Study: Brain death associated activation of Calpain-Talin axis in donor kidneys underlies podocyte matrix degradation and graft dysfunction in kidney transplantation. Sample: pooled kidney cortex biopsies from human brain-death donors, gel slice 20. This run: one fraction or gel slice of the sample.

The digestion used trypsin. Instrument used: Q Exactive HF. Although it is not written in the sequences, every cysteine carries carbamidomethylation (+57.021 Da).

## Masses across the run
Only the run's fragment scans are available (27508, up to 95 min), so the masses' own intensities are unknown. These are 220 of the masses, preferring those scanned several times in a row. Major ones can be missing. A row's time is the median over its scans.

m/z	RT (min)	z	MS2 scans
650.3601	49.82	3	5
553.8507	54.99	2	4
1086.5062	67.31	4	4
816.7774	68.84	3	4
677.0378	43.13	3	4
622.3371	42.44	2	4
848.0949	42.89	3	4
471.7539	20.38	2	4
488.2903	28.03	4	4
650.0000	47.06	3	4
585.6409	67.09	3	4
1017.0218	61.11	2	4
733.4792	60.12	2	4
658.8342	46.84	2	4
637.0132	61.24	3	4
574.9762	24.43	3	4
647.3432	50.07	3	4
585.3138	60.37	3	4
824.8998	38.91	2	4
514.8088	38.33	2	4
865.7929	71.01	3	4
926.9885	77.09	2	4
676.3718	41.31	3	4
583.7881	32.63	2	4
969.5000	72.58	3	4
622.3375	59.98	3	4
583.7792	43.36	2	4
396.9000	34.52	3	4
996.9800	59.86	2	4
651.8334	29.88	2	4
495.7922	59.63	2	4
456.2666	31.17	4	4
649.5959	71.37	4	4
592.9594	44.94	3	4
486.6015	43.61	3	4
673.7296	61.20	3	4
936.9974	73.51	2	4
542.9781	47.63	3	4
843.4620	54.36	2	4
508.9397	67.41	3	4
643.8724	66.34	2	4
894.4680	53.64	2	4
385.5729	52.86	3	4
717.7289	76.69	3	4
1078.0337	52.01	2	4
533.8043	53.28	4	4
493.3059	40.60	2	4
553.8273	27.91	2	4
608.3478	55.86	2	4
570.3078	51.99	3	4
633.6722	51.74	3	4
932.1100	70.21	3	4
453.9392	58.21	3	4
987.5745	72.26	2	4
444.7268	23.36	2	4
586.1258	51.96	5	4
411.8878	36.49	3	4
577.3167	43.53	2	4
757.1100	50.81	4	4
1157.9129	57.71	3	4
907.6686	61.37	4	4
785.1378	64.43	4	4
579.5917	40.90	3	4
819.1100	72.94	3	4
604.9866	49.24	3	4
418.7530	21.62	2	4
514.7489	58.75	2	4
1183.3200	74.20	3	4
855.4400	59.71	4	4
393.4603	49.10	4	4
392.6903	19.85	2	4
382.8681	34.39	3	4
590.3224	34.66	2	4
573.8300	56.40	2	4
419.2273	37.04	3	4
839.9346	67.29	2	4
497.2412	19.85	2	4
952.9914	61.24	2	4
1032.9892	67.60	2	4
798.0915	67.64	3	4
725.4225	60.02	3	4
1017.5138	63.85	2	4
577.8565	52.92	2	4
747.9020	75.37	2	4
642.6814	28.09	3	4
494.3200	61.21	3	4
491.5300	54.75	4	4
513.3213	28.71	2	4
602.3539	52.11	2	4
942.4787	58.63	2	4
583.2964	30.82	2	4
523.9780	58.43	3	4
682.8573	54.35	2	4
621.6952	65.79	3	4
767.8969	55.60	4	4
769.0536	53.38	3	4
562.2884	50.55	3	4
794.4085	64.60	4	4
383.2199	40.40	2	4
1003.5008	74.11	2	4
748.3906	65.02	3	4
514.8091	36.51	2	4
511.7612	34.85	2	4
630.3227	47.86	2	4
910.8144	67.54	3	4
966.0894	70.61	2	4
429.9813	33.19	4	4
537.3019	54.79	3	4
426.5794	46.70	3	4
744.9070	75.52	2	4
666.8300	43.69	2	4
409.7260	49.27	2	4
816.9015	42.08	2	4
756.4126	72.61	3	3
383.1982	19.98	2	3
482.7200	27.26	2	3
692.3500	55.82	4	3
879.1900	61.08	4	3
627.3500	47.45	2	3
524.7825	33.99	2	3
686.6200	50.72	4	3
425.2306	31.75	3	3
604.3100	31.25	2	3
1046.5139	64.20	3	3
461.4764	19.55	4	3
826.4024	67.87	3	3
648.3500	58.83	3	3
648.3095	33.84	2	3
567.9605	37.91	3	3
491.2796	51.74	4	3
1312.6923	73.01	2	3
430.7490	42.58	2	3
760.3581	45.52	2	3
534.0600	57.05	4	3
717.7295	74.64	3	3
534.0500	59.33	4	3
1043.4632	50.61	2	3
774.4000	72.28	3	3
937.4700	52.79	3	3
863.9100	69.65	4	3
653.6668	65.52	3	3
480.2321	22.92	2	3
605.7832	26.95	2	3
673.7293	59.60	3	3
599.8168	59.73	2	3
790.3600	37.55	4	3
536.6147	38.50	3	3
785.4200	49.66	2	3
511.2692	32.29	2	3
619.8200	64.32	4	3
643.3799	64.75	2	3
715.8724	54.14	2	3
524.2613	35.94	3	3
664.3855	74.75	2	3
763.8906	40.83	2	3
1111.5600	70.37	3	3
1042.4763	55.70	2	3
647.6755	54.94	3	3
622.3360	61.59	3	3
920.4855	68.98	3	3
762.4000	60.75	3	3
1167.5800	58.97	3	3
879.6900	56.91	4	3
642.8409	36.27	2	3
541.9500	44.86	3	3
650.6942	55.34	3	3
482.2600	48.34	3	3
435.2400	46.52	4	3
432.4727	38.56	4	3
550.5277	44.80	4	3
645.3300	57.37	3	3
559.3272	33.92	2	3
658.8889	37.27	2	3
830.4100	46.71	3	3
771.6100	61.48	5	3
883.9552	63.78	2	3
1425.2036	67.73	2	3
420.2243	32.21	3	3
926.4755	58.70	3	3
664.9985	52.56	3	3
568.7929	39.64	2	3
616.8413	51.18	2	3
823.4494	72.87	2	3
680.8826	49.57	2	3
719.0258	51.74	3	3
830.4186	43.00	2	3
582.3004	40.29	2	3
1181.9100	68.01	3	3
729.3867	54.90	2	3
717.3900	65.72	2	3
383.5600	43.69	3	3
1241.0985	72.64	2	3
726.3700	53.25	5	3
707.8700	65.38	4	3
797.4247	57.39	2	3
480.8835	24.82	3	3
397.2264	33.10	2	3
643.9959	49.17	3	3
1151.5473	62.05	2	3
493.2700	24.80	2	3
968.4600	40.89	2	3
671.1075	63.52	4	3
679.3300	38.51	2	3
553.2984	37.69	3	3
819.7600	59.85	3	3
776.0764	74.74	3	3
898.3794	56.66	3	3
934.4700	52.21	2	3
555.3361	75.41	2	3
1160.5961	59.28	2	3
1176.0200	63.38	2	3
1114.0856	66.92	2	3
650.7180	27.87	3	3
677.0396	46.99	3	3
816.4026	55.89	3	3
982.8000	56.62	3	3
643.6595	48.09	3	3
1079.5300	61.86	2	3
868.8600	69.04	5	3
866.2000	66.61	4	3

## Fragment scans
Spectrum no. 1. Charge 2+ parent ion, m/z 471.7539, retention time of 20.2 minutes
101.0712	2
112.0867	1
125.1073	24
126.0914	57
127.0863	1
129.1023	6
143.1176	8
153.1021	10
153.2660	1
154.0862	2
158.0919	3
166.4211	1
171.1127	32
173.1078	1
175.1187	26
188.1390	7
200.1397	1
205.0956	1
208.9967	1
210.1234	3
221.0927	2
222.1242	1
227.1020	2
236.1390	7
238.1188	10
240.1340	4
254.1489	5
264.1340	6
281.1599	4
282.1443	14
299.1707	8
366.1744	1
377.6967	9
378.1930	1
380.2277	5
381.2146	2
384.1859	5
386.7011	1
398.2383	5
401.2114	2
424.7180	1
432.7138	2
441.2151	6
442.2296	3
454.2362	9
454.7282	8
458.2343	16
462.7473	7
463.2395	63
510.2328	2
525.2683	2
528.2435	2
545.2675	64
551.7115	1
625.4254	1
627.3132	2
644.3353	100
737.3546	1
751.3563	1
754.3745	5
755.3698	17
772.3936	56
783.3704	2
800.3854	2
Possible sequences:
1) GLAGDKEPR | 0.80
Source protein: E3 ubiquitin-protein ligase MARCHF9 (MARCHF9, Q86YJ5), if the peptide is right
Explained peaks: {"112.0867": "R-NH3 immonium", "143.1176": "a2", "153.1021": "b2-H2O", "158.0919": "y1-NH3", "171.1127": "b2", "175.1187": "y1", "227.1020": "internal-EP", "281.1599": "b4-H2O", "299.1707": "b4", "377.6967": "y7-H2O++", "384.1859": "y3-NH3", "386.7011": "y7++", "401.2114": "y3", "462.7473": "p-H2O++", "463.2395": "p-NH3++", "525.2683": "b6-NH3", "627.3132": "y5-NH3", "644.3353": "y5", "751.3563": "b8-NH3", "755.3698": "y7-NH3", "772.3936": "y7"}

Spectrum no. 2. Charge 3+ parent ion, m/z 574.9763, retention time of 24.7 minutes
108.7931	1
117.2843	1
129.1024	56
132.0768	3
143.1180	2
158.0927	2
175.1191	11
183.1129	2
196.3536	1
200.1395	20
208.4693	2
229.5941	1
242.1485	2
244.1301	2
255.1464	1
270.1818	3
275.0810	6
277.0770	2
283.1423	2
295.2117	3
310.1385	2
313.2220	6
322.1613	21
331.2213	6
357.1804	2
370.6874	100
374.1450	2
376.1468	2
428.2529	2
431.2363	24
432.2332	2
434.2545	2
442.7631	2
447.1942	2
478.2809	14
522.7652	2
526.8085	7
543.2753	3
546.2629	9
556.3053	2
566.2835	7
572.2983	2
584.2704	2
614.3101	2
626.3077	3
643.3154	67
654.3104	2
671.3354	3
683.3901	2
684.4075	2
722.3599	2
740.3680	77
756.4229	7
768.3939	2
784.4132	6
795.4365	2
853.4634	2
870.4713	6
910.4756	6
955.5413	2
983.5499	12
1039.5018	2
Possible sequences:
1) AKIQDKEGIPPDQQR | 0.99
Source protein: Ubiquitin-ribosomal protein eL40 fusion protein (UBA52, P62987) (or a close relative)
Explained peaks: {"158.0927": "y1-NH3", "175.1191": "y1", "183.1129": "b2-NH3", "200.1395": "b2", "242.1485": "internal-IQ", "244.1301": "internal-DK", "295.2117": "b3-H2O", "310.1385": "internal-PPD", "313.2220": "b3", "322.1613": "y5++", "370.6874": "y6++", "428.2529": "internal-KEGI", "431.2363": "y3", "546.2629": "y4", "556.3053": "b5", "643.3154": "y5", "684.4075": "b6", "722.3599": "y6-H2O", "740.3680": "y6", "795.4365": "b7-H2O", "870.4713": "b8", "910.4756": "y8", "983.5499": "b9"}

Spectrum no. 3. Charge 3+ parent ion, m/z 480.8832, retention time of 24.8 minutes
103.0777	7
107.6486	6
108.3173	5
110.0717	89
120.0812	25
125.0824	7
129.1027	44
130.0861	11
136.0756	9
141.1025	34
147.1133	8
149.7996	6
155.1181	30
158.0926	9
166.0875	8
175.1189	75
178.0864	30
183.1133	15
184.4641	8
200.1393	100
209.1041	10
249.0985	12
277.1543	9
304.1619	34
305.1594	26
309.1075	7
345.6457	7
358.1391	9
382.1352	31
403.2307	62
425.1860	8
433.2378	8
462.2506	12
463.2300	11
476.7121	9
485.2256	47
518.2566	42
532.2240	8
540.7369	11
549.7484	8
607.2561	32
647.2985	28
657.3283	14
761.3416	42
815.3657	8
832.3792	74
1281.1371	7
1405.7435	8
Possible sequences:
1) NIDEHANEDVER | 0.99
Source protein: Ras-related protein Rab-10 (RAB10, P61026)
Explained peaks: {"110.0717": "H immonium", "158.0926": "y1-NH3", "175.1189": "y1", "200.1393": "a2", "209.1041": "internal-HA", "304.1619": "y2", "382.1352": "internal-DEH", "403.2307": "y3", "476.7121": "y8-NH3++", "485.2256": "y8++", "518.2566": "y4", "540.7369": "y9-H2O++", "549.7484": "y9++", "607.2561": "y10++", "647.2985": "y5", "761.3416": "y6", "832.3792": "y7"}

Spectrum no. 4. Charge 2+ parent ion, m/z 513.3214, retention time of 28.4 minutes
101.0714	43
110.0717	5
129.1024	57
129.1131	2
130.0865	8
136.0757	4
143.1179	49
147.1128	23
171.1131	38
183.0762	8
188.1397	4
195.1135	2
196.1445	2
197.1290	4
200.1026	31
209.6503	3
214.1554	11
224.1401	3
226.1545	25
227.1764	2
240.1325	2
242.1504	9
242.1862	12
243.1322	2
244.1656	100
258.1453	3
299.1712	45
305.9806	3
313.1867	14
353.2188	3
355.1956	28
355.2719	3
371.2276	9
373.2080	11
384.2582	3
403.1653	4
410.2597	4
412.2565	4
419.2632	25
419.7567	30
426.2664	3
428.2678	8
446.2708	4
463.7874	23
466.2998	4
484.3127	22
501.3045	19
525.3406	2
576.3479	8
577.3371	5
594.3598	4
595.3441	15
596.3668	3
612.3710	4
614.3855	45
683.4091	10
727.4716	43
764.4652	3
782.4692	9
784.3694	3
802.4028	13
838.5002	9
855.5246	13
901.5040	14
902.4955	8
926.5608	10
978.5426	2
Possible sequences:
1) VAQILKEPK | 0.99
Source protein: ATP synthase peripheral stalk subunit OSCP, mitochondrial (ATP5PO, P48047)
Explained peaks: {"101.0714": "Q immonium", "129.1024": "y1-H2O", "130.0865": "y1-NH3", "143.1179": "a2", "147.1128": "y1", "171.1131": "b2", "200.1026": "internal-AQ", "226.1545": "y2-H2O", "227.1764": "internal-IL", "240.1325": "internal-KE-H2O", "242.1504": "y4-H2O++", "242.1862": "internal-LK", "244.1656": "y2", "258.1453": "internal-KE", "299.1712": "b3", "313.1867": "internal-AQI", "353.2188": "internal-LKE-H2O", "355.1956": "y3-H2O", "355.2719": "internal-ILK", "371.2276": "internal-LKE", "373.2080": "y3", "384.2582": "a4", "412.2565": "b4", "419.2632": "y7-H2O++", "419.7567": "y7-NH3++", "428.2678": "y7++", "463.7874": "y8++", "484.3127": "internal-ILKE", "501.3045": "y4", "525.3406": "b5", "614.3855": "y5", "727.4716": "y6", "764.4652": "b7-H2O", "782.4692": "b7", "838.5002": "y7-NH3", "855.5246": "y7", "926.5608": "y8"}

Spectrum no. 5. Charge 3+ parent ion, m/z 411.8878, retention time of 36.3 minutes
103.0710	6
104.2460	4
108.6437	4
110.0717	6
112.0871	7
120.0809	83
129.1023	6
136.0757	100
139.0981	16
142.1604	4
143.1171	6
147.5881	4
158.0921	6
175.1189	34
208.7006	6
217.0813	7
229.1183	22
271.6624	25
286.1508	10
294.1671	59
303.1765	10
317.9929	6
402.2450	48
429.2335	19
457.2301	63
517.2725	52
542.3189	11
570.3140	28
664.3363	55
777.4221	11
Possible sequences:
1) RHYLFDVQR | 0.99
Source protein: ATP synthase peripheral stalk subunit b, mitochondrial (ATP5PB, P24539)
Explained peaks: {"110.0717": "H immonium", "112.0871": "R-NH3 immonium", "120.0809": "F immonium", "136.0757": "Y immonium", "147.5881": "b2++", "158.0921": "y1-NH3", "175.1189": "y1", "229.1183": "b3++", "286.1508": "y2-NH3", "294.1671": "b2", "303.1765": "y2", "402.2450": "y3", "429.2335": "a3", "457.2301": "b3", "517.2725": "y4", "542.3189": "a4", "570.3140": "b4", "664.3363": "y5", "777.4221": "y6"}

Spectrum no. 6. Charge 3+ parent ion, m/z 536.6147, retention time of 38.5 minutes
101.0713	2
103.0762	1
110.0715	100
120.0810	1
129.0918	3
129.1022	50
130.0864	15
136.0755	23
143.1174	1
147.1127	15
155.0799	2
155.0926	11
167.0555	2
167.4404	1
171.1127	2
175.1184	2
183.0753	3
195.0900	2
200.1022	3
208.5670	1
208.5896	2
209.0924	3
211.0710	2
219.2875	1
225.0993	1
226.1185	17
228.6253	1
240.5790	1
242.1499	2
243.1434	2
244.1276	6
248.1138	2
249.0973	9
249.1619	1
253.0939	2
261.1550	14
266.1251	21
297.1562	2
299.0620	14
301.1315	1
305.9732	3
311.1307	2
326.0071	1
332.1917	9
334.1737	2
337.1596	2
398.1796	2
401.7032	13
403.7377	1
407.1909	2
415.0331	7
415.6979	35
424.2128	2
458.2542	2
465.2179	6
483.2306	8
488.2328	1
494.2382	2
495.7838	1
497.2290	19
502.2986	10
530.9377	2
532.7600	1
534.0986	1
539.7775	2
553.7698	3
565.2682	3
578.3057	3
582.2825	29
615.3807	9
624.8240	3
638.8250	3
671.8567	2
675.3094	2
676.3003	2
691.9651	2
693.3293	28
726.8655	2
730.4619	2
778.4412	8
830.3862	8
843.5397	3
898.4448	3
Possible sequences:
1) HQAQIDHYLGLANK | 0.99
Source protein: Reticulon-4 (RTN4, Q9NQC3)
Explained peaks: {"101.0713": "Q immonium", "110.0715": "H immonium", "129.1022": "y1-H2O", "130.0864": "y1-NH3", "136.0755": "Y immonium", "143.1174": "internal-LG-CO", "147.1127": "y1", "171.1127": "internal-LG", "200.1022": "internal-QA", "225.0993": "internal-DH-CO", "242.1499": "internal-QI", "243.1434": "y2-H2O", "244.1276": "y2-NH3", "248.1138": "b2-H2O", "249.0973": "b2-NH3", "253.0939": "internal-DH", "261.1550": "y2", "266.1251": "b2", "332.1917": "y3", "334.1737": "internal-YLG", "337.1596": "b3", "415.6979": "b7++", "458.2542": "y8++", "465.2179": "b4", "494.2382": "internal-QIDH", "497.2290": "b8++", "502.2986": "y5", "530.9377": "p-NH3+++", "553.7698": "b9++", "578.3057": "b5", "582.2825": "b10++", "615.3807": "y6", "638.8250": "b11++", "671.8567": "y12++", "675.3094": "b6-H2O", "676.3003": "b6-NH3", "693.3293": "b6", "778.4412": "y7", "830.3862": "b7"}

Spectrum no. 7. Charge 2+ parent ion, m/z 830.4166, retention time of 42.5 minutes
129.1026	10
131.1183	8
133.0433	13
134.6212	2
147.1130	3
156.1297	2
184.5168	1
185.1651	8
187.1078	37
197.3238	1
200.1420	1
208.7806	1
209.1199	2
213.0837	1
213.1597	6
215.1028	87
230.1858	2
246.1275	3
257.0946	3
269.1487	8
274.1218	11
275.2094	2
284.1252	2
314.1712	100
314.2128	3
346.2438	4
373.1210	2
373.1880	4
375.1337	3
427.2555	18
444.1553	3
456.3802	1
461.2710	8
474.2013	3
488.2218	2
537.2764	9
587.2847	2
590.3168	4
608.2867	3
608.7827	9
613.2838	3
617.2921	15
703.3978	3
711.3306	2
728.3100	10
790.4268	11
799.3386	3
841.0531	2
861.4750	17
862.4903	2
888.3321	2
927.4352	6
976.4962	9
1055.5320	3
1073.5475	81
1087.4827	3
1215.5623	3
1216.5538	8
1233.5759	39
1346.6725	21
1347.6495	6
Possible sequences:
1) DVVICPDASLEDAKK | 0.99
Source protein: Parkinson disease protein 7 (PARK7, Q99497)
Explained peaks: {"129.1026": "y1-H2O", "133.0433": "C(cam) immonium", "147.1130": "y1", "185.1651": "internal-VI-CO", "187.1078": "a2", "213.1597": "internal-VI", "215.1028": "b2", "246.1275": "internal-IC-CO", "274.1218": "internal-IC", "275.2094": "y2", "284.1252": "internal-PDA", "314.1712": "b3", "346.2438": "y3", "373.1880": "internal-VIC", "427.2555": "b4", "444.1553": "internal-CPDA", "461.2710": "y4", "537.2764": "y10++", "587.2847": "b5", "590.3168": "y5", "608.2867": "y11-H2O++", "608.7827": "y11-NH3++", "613.2838": "internal-PDASLE", "617.2921": "y11++", "703.3978": "y6", "790.4268": "y7", "861.4750": "y8", "976.4962": "y9", "1055.5320": "y10-H2O", "1073.5475": "y10", "1215.5623": "y11-H2O", "1216.5538": "y11-NH3", "1233.5759": "y11", "1346.6725": "y12"}

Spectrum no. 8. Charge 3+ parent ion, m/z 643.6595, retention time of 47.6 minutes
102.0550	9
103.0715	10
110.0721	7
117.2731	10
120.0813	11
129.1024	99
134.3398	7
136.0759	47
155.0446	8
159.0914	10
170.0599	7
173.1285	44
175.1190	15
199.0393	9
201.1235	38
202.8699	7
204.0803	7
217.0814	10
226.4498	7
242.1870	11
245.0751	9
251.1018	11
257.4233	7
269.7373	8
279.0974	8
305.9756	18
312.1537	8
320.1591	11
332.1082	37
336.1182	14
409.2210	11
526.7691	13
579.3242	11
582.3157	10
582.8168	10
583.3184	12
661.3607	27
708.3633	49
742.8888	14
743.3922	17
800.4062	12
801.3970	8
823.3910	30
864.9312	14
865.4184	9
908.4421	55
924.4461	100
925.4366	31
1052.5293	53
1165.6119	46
Possible sequences:
1) LSEDYGVLKTDEGIAYR | 0.99
Source protein: Peroxiredoxin-2 (PRDX2, P32119)
Explained peaks: {"102.0550": "E immonium", "136.0759": "Y immonium", "173.1285": "a2", "175.1190": "y1", "201.1235": "b2", "217.0814": "internal-SE", "242.1870": "internal-LK", "245.0751": "internal-ED", "251.1018": "internal-DY-CO", "279.0974": "internal-DY", "312.1537": "b3-H2O", "320.1591": "internal-YGV", "332.1082": "internal-SED", "336.1182": "internal-DYG", "409.2210": "y3", "526.7691": "y9++", "579.3242": "y5", "583.3184": "y10++", "661.3607": "y12++", "708.3633": "y6", "742.8888": "y13++", "743.3922": "y13++ iso1", "800.4062": "y14++", "823.3910": "y7", "864.9312": "y15++", "908.4421": "y16++", "924.4461": "y8", "1052.5293": "y9", "1165.6119": "y10"}

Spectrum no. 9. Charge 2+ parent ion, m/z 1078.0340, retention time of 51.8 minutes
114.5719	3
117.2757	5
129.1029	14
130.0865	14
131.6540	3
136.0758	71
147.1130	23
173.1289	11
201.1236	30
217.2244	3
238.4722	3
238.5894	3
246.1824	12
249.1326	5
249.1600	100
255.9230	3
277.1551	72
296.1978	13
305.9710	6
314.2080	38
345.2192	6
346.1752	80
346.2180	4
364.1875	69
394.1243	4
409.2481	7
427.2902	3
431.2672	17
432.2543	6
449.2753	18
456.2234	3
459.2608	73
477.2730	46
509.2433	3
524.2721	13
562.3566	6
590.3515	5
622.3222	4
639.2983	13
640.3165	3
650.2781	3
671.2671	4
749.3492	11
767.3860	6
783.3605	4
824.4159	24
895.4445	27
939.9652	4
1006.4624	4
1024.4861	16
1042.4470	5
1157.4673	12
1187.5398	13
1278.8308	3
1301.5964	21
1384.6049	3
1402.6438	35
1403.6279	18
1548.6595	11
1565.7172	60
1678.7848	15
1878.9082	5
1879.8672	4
Possible sequences:
1) YISLIYTNYEAGKDDYVK | 0.99
Source protein: Glutathione S-transferase P (GSTP1, P09211)
Explained peaks: {"129.1029": "y1-H2O", "130.0865": "y1-NH3", "136.0758": "Y immonium", "147.1130": "y1", "173.1289": "internal-IS-CO", "201.1236": "internal-IS", "246.1824": "y2", "249.1600": "a2", "277.1551": "b2", "296.1978": "internal-ISL-H2O", "314.2080": "internal-ISL", "346.1752": "b3-H2O", "364.1875": "b3", "394.1243": "internal-DDY", "409.2481": "y3", "427.2902": "internal-ISLI", "449.2753": "a4", "459.2608": "b4-H2O", "477.2730": "b4", "524.2721": "y4", "562.3566": "a5", "590.3515": "b5", "639.2983": "y5", "767.3860": "y6", "783.3605": "y13++", "824.4159": "y7", "895.4445": "y8", "939.9652": "y16++", "1024.4861": "y9", "1187.5398": "y10", "1301.5964": "y11", "1402.6438": "y12", "1548.6595": "y13-NH3", "1565.7172": "y13", "1678.7848": "y14", "1878.9082": "y16"}

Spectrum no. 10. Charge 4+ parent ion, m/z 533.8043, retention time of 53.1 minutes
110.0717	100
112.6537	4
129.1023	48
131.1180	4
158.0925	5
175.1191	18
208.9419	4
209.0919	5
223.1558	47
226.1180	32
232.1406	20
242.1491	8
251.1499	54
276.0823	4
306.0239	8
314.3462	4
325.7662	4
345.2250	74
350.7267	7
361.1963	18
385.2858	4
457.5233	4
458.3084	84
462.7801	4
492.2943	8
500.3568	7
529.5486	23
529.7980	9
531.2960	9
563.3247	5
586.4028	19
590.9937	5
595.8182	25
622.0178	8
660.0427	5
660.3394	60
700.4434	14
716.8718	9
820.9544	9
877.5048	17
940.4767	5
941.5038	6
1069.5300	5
Possible sequences:
1) HLQLAIRNDEELNKLLGR | 0.99
Source protein: Histone H2A type 1-B/E (H2AC4, P04908) (or a close relative)
Explained peaks: {"110.0717": "H immonium", "158.0925": "y1-NH3", "175.1191": "y1", "223.1558": "a2", "232.1406": "y2", "242.1491": "internal-LQ", "251.1499": "b2", "345.2250": "y3", "350.7267": "y6++", "361.1963": "b3-H2O", "458.3084": "y4", "462.7801": "y8-H2O++", "492.2943": "b4", "529.5486": "p-NH3++++", "529.7980": "p-NH3++++ iso1", "531.2960": "b9++", "563.3247": "b5", "586.4028": "y5", "595.8182": "b10++", "660.3394": "b11++", "700.4434": "y6", "820.9544": "y14++", "877.5048": "y15++"}

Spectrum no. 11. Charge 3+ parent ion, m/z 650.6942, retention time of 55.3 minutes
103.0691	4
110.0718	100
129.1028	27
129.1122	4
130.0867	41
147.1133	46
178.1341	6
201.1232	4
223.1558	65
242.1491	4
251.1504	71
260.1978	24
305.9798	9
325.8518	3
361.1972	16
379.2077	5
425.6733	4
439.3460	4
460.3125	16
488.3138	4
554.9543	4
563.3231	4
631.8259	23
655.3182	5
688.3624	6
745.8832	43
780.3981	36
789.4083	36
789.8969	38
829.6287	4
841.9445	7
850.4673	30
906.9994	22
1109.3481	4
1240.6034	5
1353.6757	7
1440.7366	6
Possible sequences:
1) HLQLAIRGDEELDSLIK | 0.99
Source protein: Histone H2A.Z (H2AZ1, P0C0S5) (or a close relative)
Explained peaks: {"110.0718": "H immonium", "129.1028": "y1-H2O", "129.1122": "R immonium", "130.0867": "y1-NH3", "147.1133": "y1", "201.1232": "internal-SL", "223.1558": "a2", "242.1491": "internal-LQ", "251.1504": "b2", "260.1978": "y2", "361.1972": "b3-H2O", "379.2077": "b3", "460.3125": "y4", "563.3231": "b5", "631.8259": "b11++", "688.3624": "b12++", "745.8832": "b13++", "780.3981": "b14-H2O++", "789.4083": "b14++", "841.9445": "y15-NH3++", "850.4673": "y15++", "906.9994": "y16++"}

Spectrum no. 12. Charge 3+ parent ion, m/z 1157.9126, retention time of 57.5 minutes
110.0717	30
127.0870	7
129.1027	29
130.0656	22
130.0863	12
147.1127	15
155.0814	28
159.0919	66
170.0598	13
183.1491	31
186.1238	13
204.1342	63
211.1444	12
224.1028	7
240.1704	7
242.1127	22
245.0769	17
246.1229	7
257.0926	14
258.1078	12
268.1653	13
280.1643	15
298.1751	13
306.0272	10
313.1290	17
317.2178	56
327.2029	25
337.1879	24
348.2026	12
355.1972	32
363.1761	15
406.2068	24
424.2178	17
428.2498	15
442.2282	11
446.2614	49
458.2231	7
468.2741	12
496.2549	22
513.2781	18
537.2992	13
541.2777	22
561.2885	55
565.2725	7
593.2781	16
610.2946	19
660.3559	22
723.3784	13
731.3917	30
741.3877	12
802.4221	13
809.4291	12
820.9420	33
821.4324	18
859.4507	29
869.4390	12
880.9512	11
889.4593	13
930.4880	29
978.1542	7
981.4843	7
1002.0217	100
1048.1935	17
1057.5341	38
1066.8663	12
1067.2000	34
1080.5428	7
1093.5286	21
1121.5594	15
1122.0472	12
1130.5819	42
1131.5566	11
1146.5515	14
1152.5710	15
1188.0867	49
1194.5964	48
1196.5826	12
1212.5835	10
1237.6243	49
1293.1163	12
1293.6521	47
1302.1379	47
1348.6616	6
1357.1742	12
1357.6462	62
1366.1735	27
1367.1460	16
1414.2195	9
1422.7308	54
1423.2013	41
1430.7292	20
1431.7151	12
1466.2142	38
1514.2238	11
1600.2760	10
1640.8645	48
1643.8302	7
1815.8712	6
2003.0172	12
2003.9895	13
Possible sequences:
1) WSGPLSLQEVDEQPQHPLHVTYAGAAVDELGK | 0.99
Source protein: Phosphatidylethanolamine-binding protein 1 (PEBP1, P30086)
Explained peaks: {"110.0717": "H immonium", "127.0870": "internal-GP-CO", "129.1027": "y1-H2O", "130.0863": "y1-NH3", "147.1127": "y1", "155.0814": "internal-GP", "159.0919": "W immonium", "183.1491": "internal-PL-CO", "186.1238": "y2-H2O", "204.1342": "y2", "211.1444": "internal-PL", "224.1028": "internal-SGP-H2O", "242.1127": "internal-SGP", "245.0769": "internal-DE", "246.1229": "a2", "258.1078": "internal-QE", "268.1653": "internal-GPL", "280.1643": "internal-PLS-H2O", "298.1751": "internal-PLS", "313.1290": "b3-H2O", "317.2178": "y3", "348.2026": "internal-HPL", "355.1972": "internal-SGPL", "363.1761": "internal-PQH", "428.2498": "y4-H2O", "446.2614": "y4", "458.2231": "internal-SLQE", "513.2781": "a5", "541.2777": "b5", "561.2885": "y5", "610.2946": "b6-H2O", "660.3559": "y6", "723.3784": "b7-H2O", "731.3917": "y7", "741.3877": "b7", "802.4221": "y8", "820.9420": "y16++", "859.4507": "y9", "869.4390": "b8", "880.9512": "y17-NH3++", "889.4593": "y17++", "930.4880": "y10", "1002.0217": "y19++", "1057.5341": "y20-NH3++", "1066.8663": "y30+++", "1067.2000": "y30+++ iso1", "1080.5428": "b10-NH3", "1121.5594": "y21-H2O++", "1122.0472": "y21-NH3++", "1130.5819": "y21++", "1188.0867": "y22++", "1194.5964": "y12", "1212.5835": "b11", "1237.6243": "y23++", "1293.6521": "y13", "1302.1379": "y24++", "1357.1742": "y25-H2O++", "1357.6462": "y25-NH3++", "1366.1735": "y25++", "1430.7292": "y14", "1466.2142": "y27++", "1640.8645": "y16", "2003.0172": "y19"}

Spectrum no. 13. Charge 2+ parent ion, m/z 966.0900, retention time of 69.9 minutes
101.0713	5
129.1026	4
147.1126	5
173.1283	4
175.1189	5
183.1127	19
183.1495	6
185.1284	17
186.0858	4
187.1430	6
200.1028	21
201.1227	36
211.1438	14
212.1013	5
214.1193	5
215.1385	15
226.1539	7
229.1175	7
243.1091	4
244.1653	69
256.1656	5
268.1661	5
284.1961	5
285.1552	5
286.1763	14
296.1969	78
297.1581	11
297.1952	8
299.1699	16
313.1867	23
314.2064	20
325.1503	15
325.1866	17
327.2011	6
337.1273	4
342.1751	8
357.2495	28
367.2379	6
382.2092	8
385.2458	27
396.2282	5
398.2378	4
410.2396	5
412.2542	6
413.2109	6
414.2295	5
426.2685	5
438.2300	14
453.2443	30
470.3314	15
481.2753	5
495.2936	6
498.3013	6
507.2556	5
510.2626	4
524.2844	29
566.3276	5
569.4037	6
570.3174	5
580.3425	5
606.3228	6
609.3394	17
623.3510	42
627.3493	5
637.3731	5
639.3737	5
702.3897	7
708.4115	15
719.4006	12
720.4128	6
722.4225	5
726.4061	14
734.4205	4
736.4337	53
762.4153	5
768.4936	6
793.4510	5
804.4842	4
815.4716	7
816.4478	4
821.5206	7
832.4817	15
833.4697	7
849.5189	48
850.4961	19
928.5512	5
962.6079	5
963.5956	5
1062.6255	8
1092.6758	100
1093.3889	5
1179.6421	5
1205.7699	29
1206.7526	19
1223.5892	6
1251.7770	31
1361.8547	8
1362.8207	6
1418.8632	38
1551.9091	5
Possible sequences:
1) VTIAQGGVLPNIQAVLLPK | 0.99
Source protein: Histone H2A type 1-D (H2AC7, P20671) (or a close relative)
Explained peaks: {"101.0713": "Q immonium", "129.1026": "y1-H2O", "147.1126": "y1", "173.1283": "a2", "183.1127": "b2-H2O", "183.1495": "internal-LP-CO", "185.1284": "internal-IA", "186.0858": "internal-QG", "187.1430": "internal-TI-CO", "200.1028": "internal-AQ", "201.1227": "b2", "211.1438": "internal-LP", "212.1013": "internal-PN", "214.1193": "internal-GGV", "215.1385": "internal-TI", "226.1539": "y2-H2O", "243.1091": "internal-QGG", "244.1653": "y2", "268.1661": "internal-TIA-H2O", "284.1961": "internal-AVL", "286.1763": "internal-TIA", "296.1969": "b3-H2O", "299.1699": "internal-QAV", "313.1867": "internal-IAQ", "314.2064": "b3", "325.1866": "internal-LPN", "327.2011": "internal-GGVL", "342.1751": "internal-QGGV", "357.2495": "y3", "367.2379": "b4-H2O", "385.2458": "b4", "412.2542": "internal-IQAV", "453.2443": "internal-PNIQ", "470.3314": "y4", "495.2936": "b5-H2O", "524.2844": "internal-PNIQA", "569.4037": "y5", "570.3174": "b6", "609.3394": "b7-H2O", "623.3510": "internal-PNIQAV", "627.3493": "b7", "708.4115": "b8-H2O", "726.4061": "b8", "768.4936": "y7", "1092.6758": "y10", "1205.7699": "y11", "1361.8547": "y13", "1418.8632": "y14"}

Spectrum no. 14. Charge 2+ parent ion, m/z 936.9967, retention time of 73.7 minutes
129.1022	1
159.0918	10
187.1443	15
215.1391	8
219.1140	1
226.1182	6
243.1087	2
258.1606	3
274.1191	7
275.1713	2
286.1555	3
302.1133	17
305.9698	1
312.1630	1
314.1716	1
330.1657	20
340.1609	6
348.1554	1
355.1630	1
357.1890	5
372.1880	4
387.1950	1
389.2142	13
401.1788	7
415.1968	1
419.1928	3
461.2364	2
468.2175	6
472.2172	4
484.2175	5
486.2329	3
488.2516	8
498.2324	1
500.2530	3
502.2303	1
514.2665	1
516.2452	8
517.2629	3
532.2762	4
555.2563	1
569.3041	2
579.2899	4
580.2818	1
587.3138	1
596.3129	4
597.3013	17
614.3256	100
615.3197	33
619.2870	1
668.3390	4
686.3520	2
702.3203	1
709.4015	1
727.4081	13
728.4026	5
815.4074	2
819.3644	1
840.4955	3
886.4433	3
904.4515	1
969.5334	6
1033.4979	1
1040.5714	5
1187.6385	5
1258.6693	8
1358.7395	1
Possible sequences:
1) TIDWVAFAEIIPQNQK | 0.99
Source protein: ATP synthase peripheral stalk subunit d, mitochondrial (ATP5PD, O75947)
Explained peaks: {"129.1022": "y1-H2O", "159.0918": "W immonium", "187.1443": "a2", "215.1391": "b2", "219.1140": "internal-AF", "226.1182": "internal-PQ", "243.1087": "internal-QN", "258.1606": "internal-WV-CO", "274.1191": "internal-DW-CO", "275.1713": "y2", "286.1555": "internal-WV", "302.1133": "internal-DW", "314.1716": "internal-AEI", "330.1657": "b3", "340.1609": "internal-PQN", "348.1554": "internal-FAE", "357.1890": "internal-WVA", "372.1880": "y3-NH3", "389.2142": "y3", "401.1788": "internal-DWV", "415.1968": "internal-IDW", "419.1928": "internal-AFAE", "461.2364": "internal-FAEI", "468.2175": "internal-PQNQ", "472.2172": "internal-DWVA", "488.2516": "a4", "498.2324": "b4-H2O", "514.2665": "internal-IDWV", "516.2452": "b4", "597.3013": "b5-H2O", "614.3256": "y5", "668.3390": "b6-H2O", "686.3520": "b6", "727.4081": "y6", "815.4074": "b7-H2O", "840.4955": "y7", "886.4433": "b8-H2O", "904.4515": "b8", "969.5334": "y8", "1033.4979": "b9", "1040.5714": "y9", "1187.6385": "y10", "1258.6693": "y11"}

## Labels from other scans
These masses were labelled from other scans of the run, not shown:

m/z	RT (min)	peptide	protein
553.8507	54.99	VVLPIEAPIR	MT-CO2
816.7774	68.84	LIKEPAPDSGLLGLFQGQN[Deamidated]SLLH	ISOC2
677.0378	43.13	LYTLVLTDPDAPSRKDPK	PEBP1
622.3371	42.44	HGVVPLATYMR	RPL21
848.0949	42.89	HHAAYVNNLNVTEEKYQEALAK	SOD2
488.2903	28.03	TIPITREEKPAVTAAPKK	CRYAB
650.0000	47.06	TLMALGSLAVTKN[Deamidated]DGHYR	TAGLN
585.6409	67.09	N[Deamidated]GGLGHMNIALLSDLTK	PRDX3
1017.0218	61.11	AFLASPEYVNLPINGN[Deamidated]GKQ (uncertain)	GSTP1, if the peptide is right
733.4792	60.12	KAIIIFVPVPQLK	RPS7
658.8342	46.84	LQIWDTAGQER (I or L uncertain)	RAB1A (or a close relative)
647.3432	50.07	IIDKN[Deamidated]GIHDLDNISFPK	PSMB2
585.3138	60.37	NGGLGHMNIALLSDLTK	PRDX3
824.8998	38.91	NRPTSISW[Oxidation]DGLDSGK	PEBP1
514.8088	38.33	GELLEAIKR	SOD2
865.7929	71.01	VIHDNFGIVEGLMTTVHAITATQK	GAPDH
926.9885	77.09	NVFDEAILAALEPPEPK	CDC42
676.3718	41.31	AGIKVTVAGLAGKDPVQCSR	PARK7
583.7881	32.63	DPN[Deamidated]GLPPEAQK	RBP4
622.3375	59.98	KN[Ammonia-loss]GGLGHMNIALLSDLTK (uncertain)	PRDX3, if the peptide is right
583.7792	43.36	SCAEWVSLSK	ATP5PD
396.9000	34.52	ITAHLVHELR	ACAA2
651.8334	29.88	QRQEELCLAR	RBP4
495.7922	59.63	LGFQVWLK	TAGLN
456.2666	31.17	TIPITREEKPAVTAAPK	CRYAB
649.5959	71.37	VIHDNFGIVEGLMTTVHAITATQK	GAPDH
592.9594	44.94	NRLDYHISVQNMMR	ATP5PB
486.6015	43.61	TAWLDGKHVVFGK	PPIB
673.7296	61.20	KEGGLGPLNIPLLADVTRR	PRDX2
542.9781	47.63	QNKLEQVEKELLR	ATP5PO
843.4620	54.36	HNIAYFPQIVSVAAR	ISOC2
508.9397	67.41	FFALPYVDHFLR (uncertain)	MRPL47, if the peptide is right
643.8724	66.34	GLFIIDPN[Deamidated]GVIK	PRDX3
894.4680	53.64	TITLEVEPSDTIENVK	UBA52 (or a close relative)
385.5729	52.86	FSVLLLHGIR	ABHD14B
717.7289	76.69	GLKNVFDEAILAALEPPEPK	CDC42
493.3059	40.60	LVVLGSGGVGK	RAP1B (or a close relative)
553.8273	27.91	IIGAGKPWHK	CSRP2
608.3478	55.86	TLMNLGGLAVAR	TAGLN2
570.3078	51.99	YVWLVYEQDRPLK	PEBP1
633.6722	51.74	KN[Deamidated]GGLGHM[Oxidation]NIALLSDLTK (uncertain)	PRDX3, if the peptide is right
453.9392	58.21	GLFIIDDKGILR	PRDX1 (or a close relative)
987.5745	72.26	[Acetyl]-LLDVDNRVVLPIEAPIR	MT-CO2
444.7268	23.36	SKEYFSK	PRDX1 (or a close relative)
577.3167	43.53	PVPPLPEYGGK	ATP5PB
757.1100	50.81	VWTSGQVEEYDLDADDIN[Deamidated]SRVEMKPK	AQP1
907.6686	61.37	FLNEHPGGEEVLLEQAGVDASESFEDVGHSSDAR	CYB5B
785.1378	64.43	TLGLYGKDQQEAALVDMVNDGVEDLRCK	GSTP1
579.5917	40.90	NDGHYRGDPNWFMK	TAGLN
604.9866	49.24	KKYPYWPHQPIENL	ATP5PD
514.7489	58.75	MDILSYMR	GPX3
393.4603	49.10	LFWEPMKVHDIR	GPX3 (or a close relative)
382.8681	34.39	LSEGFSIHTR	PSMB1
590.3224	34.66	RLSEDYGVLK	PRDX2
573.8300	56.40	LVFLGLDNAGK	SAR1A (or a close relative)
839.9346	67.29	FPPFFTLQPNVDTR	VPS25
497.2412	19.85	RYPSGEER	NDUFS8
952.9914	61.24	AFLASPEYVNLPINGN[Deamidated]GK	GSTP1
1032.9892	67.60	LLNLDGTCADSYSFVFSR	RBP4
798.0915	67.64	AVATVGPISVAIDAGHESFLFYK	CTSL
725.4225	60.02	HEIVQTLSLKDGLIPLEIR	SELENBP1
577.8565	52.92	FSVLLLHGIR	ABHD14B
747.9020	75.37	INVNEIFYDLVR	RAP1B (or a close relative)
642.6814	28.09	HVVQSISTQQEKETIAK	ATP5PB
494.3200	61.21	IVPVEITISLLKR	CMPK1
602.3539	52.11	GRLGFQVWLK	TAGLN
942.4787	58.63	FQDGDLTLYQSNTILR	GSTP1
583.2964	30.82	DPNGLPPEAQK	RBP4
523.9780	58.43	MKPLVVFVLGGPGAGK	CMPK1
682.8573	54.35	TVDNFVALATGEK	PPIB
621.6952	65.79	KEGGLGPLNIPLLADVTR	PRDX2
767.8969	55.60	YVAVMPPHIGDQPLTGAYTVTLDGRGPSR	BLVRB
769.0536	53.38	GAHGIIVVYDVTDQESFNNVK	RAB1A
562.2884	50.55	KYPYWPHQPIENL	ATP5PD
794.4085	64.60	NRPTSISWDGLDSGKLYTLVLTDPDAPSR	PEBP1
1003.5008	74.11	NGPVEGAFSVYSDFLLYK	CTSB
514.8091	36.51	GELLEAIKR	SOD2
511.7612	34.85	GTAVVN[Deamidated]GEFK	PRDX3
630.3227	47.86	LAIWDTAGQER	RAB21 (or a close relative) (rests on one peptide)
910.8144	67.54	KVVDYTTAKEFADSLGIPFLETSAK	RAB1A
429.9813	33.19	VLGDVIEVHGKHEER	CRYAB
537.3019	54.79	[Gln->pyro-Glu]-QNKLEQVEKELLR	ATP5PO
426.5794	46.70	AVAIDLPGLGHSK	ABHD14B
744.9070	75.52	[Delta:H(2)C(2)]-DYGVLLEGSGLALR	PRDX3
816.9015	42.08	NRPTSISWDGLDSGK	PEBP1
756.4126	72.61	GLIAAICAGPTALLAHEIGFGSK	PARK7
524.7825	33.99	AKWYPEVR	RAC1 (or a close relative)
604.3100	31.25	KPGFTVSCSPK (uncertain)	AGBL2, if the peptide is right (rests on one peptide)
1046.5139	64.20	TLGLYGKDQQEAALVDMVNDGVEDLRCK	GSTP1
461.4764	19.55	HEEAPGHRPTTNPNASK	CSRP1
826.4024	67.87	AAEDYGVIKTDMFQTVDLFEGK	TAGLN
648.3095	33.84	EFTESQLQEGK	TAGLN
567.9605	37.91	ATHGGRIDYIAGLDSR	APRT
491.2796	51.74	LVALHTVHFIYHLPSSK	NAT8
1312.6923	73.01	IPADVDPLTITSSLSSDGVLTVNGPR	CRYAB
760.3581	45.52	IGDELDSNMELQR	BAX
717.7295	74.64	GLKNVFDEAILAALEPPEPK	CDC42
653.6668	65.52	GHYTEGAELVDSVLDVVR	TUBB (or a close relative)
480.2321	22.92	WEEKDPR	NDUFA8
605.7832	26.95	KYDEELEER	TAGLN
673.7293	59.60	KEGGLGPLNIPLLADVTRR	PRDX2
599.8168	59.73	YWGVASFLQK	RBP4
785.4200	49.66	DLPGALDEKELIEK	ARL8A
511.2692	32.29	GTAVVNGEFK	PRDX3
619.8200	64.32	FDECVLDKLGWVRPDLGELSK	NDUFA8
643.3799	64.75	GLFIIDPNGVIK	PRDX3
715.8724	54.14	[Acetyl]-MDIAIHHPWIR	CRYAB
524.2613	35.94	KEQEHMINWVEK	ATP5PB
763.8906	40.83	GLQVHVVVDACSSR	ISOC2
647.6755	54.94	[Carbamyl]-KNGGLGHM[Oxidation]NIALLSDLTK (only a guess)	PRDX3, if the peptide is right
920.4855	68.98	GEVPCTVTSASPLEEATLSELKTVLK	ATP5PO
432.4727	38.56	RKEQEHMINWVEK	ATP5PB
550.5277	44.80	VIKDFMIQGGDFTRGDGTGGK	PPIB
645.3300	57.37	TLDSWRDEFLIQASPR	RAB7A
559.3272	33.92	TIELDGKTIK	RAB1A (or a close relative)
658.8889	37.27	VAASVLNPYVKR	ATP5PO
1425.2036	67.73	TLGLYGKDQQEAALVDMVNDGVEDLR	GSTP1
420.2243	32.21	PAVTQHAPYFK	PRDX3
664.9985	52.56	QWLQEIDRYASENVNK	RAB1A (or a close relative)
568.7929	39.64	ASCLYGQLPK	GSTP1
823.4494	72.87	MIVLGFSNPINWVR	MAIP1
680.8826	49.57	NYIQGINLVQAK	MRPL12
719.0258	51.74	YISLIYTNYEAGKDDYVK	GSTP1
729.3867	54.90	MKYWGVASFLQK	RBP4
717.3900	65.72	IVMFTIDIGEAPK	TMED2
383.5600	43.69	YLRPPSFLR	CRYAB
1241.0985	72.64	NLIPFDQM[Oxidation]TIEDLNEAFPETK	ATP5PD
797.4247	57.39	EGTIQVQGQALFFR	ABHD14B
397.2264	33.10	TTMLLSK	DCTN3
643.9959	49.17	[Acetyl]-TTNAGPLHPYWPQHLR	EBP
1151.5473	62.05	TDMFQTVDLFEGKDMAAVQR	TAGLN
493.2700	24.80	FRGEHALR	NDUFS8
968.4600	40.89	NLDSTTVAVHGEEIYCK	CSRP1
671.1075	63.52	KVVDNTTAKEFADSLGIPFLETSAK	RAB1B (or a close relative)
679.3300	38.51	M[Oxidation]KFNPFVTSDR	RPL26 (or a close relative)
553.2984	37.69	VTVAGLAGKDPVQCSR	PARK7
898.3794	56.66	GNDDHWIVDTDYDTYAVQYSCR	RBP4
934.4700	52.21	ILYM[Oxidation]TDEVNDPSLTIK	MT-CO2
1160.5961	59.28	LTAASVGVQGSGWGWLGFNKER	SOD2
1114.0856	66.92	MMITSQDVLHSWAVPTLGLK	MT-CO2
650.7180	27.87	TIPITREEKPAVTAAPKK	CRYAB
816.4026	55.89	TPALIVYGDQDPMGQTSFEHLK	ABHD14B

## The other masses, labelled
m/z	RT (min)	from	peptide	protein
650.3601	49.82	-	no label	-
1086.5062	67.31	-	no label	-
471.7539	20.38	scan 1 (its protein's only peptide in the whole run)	GLAGDKEPR (uncertain)	MARCHF9, if the peptide is right (rests on one peptide)
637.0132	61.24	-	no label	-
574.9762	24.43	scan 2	AKIQDKEGIPPDQQR	UBA52 (or a close relative)
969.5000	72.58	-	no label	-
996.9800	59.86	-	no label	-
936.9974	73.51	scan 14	TIDWVAFAEIIPQNQK	ATP5PD
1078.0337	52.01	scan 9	YISLIYTNYEAGKDDYVK	GSTP1
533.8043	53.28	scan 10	HLQLAIRNDEELNKLLGR	H2AC4 (or a close relative)
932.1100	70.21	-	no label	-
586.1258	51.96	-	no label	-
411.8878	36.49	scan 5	RHYLFDVQR	ATP5PB
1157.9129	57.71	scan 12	WSGPLSLQEVDEQPQHPLHVTYAGAAVDELGK	PEBP1
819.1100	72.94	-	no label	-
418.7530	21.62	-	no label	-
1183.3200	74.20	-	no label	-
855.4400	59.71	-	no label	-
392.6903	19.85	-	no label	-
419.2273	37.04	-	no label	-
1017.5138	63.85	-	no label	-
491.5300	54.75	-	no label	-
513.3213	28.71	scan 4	VAQILKEPK	ATP5PO
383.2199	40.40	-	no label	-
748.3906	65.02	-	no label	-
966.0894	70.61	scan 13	VTIAQGGVLPNIQAVLLPK	H2AC7 (or a close relative)
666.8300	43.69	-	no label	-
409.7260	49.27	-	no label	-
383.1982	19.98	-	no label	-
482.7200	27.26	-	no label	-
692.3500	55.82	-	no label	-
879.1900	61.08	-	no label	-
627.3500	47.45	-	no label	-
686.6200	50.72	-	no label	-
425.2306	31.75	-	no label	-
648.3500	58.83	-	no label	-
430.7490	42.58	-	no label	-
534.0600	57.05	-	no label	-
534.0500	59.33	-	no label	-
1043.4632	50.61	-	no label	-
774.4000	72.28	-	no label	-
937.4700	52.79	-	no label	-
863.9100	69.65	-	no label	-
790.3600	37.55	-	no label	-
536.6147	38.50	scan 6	HQAQIDHYLGLANK	RTN4
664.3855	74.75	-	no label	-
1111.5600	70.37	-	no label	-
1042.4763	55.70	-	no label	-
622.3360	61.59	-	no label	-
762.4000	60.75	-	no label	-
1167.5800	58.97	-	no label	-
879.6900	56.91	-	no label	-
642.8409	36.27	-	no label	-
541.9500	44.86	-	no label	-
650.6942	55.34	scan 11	HLQLAIRGDEELDSLIK	H2AZ1 (or a close relative)
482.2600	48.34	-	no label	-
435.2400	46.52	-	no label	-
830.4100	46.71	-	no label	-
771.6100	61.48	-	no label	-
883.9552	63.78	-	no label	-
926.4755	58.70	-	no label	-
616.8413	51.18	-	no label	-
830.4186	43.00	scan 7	DVVICPDASLEDAKK	PARK7
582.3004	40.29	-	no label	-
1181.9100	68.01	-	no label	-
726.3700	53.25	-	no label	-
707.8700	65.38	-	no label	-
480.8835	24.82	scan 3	NIDEHANEDVER	RAB10
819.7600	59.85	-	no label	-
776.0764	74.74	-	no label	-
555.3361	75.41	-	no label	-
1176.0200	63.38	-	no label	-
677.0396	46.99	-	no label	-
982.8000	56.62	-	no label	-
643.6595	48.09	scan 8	LSEDYGVLKTDEGIAYR	PRDX2
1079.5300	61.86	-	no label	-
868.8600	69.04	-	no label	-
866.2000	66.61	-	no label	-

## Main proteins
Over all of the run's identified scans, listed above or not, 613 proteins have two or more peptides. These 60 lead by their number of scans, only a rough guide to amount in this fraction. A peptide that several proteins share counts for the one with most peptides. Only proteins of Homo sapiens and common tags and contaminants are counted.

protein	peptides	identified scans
Alpha-crystallin B chain (CRYAB, P02511)	31	255
Peroxiredoxin-1 (PRDX1, Q06830)	28	171
Phosphatidylethanolamine-binding protein 1 (PEBP1, P30086)	23	162
Thioredoxin-dependent peroxide reductase, mitochondrial (PRDX3, P30048)	21	148
Superoxide dismutase [Mn], mitochondrial (SOD2, P04179)	17	119
Peroxiredoxin-2 (PRDX2, P32119)	22	114
Glutathione S-transferase P (GSTP1, P09211)	17	87
Transgelin (TAGLN, Q01995)	30	85
ATP synthase peripheral stalk subunit OSCP, mitochondrial (ATP5PO, P48047)	23	81
ATP synthase peripheral stalk subunit d, mitochondrial (ATP5PD, O75947)	25	80
Retinol-binding protein 4 (RBP4, P02753)	20	79
Ras-related protein Rab-1A (RAB1A, P62820)	28	78
Parkinson disease protein 7 (PARK7, Q99497)	21	75
ATP synthase peripheral stalk subunit b, mitochondrial (ATP5PB, P24539)	27	70
Peptidyl-prolyl cis-trans isomerase B (PPIB, P23284)	24	63
Cytochrome c oxidase subunit 2 (MT-CO2, P00403)	6	62
Transgelin-2 (TAGLN2, P37802)	25	56
Ras-related protein Rap-1b (RAP1B, P61224)	17	44
Ubiquitin-ribosomal protein eL40 fusion protein (UBA52, P62987) (or a close relative)	9	42
Cysteine and glycine-rich protein 1 (CSRP1, P21291)	16	41
NADH dehydrogenase [ubiquinone] iron-sulfur protein 8, mitochondrial (NDUFS8, O00217)	14	41
Isochorismatase domain-containing protein 2 (ISOC2, Q96AB3)	12	39
Glutathione peroxidase 3 (GPX3, P22352)	12	39
N-acetyltransferase 8 (NAT8, Q9UHE5)	14	36
Small ribosomal subunit protein eS7 (RPS7, P62081)	21	34
Phosphoenolpyruvate carboxykinase [GTP], mitochondrial (PCK2, Q16822)	25	32
NADH dehydrogenase [ubiquinone] 1 beta subcomplex subunit 9 (NDUFB9, Q9Y6M9)	16	32
Keratin, type II cytoskeletal 1 (KRT1, P04264), a common contaminant	26	31
Small ribosomal subunit protein uS7 (RPS5, P46782)	14	31
Flavin reductase (NADPH) (BLVRB, P30043)	10	31
Cell division control protein 42 homolog (CDC42, P60953)	9	31
Histone H2A type 1-D (H2AC7, P20671) (or a close relative)	8	30
Putative protein-lysine deacylase ABHD14B (ABHD14B, Q96IU4)	8	30
NADH dehydrogenase [ubiquinone] 1 beta subcomplex subunit 10 (NDUFB10, O96000)	14	29
Proteasome subunit beta type-1 (PSMB1, P20618)	12	29
Albumin (ALB, P02769, Bos taurus), a common contaminant	17	27
Transforming protein RhoA (RHOA, P61586)	15	27
Ras-related protein Rab-2A (RAB2A, P61019)	17	26
NADH dehydrogenase [ubiquinone] 1 alpha subcomplex subunit 8 (NDUFA8, P51970)	13	26
Ras-related protein Rab-14 (RAB14, P61106)	17	25
Adenine phosphoribosyltransferase (APRT, P07741)	14	25
Cysteine and glycine-rich protein 2 (CSRP2, Q16527)	13	25
Ras-related protein Rab-1B (RAB1B, Q9H0U4)	9	25
Histone H1.4 (H1-4, P10412)	19	24
Actin-related protein 2/3 complex subunit 3 (ARPC3, O15145)	15	24
Proteasome subunit beta type-2 (PSMB2, P49721)	14	24
Albumin (ALB, P02768)	19	23
Acetyl-CoA acetyltransferase, mitochondrial (ACAT1, P24752)	19	23
Large ribosomal subunit protein eL24 (RPL24, P83731)	16	23
Small ribosomal subunit protein uS17 (RPS11, P62280)	16	23
Peroxiredoxin-like 2A (PRXL2A, Q9BRX8)	15	23
Proteasome subunit beta type-5 (PSMB5, P28074)	14	23
Tubulin beta chain (TUBB, P07437)	13	23
Cofilin-1 (CFL1, P23528)	13	22
UMP-CMP kinase (CMPK1, P30085)	10	22
Ras-related C3 botulinum toxin substrate 1 (RAC1, P63000)	10	22
SPRY domain-containing protein 4 (SPRYD4, Q8WW59)	16	21
Adenylate kinase isoenzyme 1 (AK1, P00568)	15	21
Large ribosomal subunit protein uL23 (RPL23A, P62750)	14	21
Large ribosomal subunit protein uL5 (RPL11, P62913)	12	21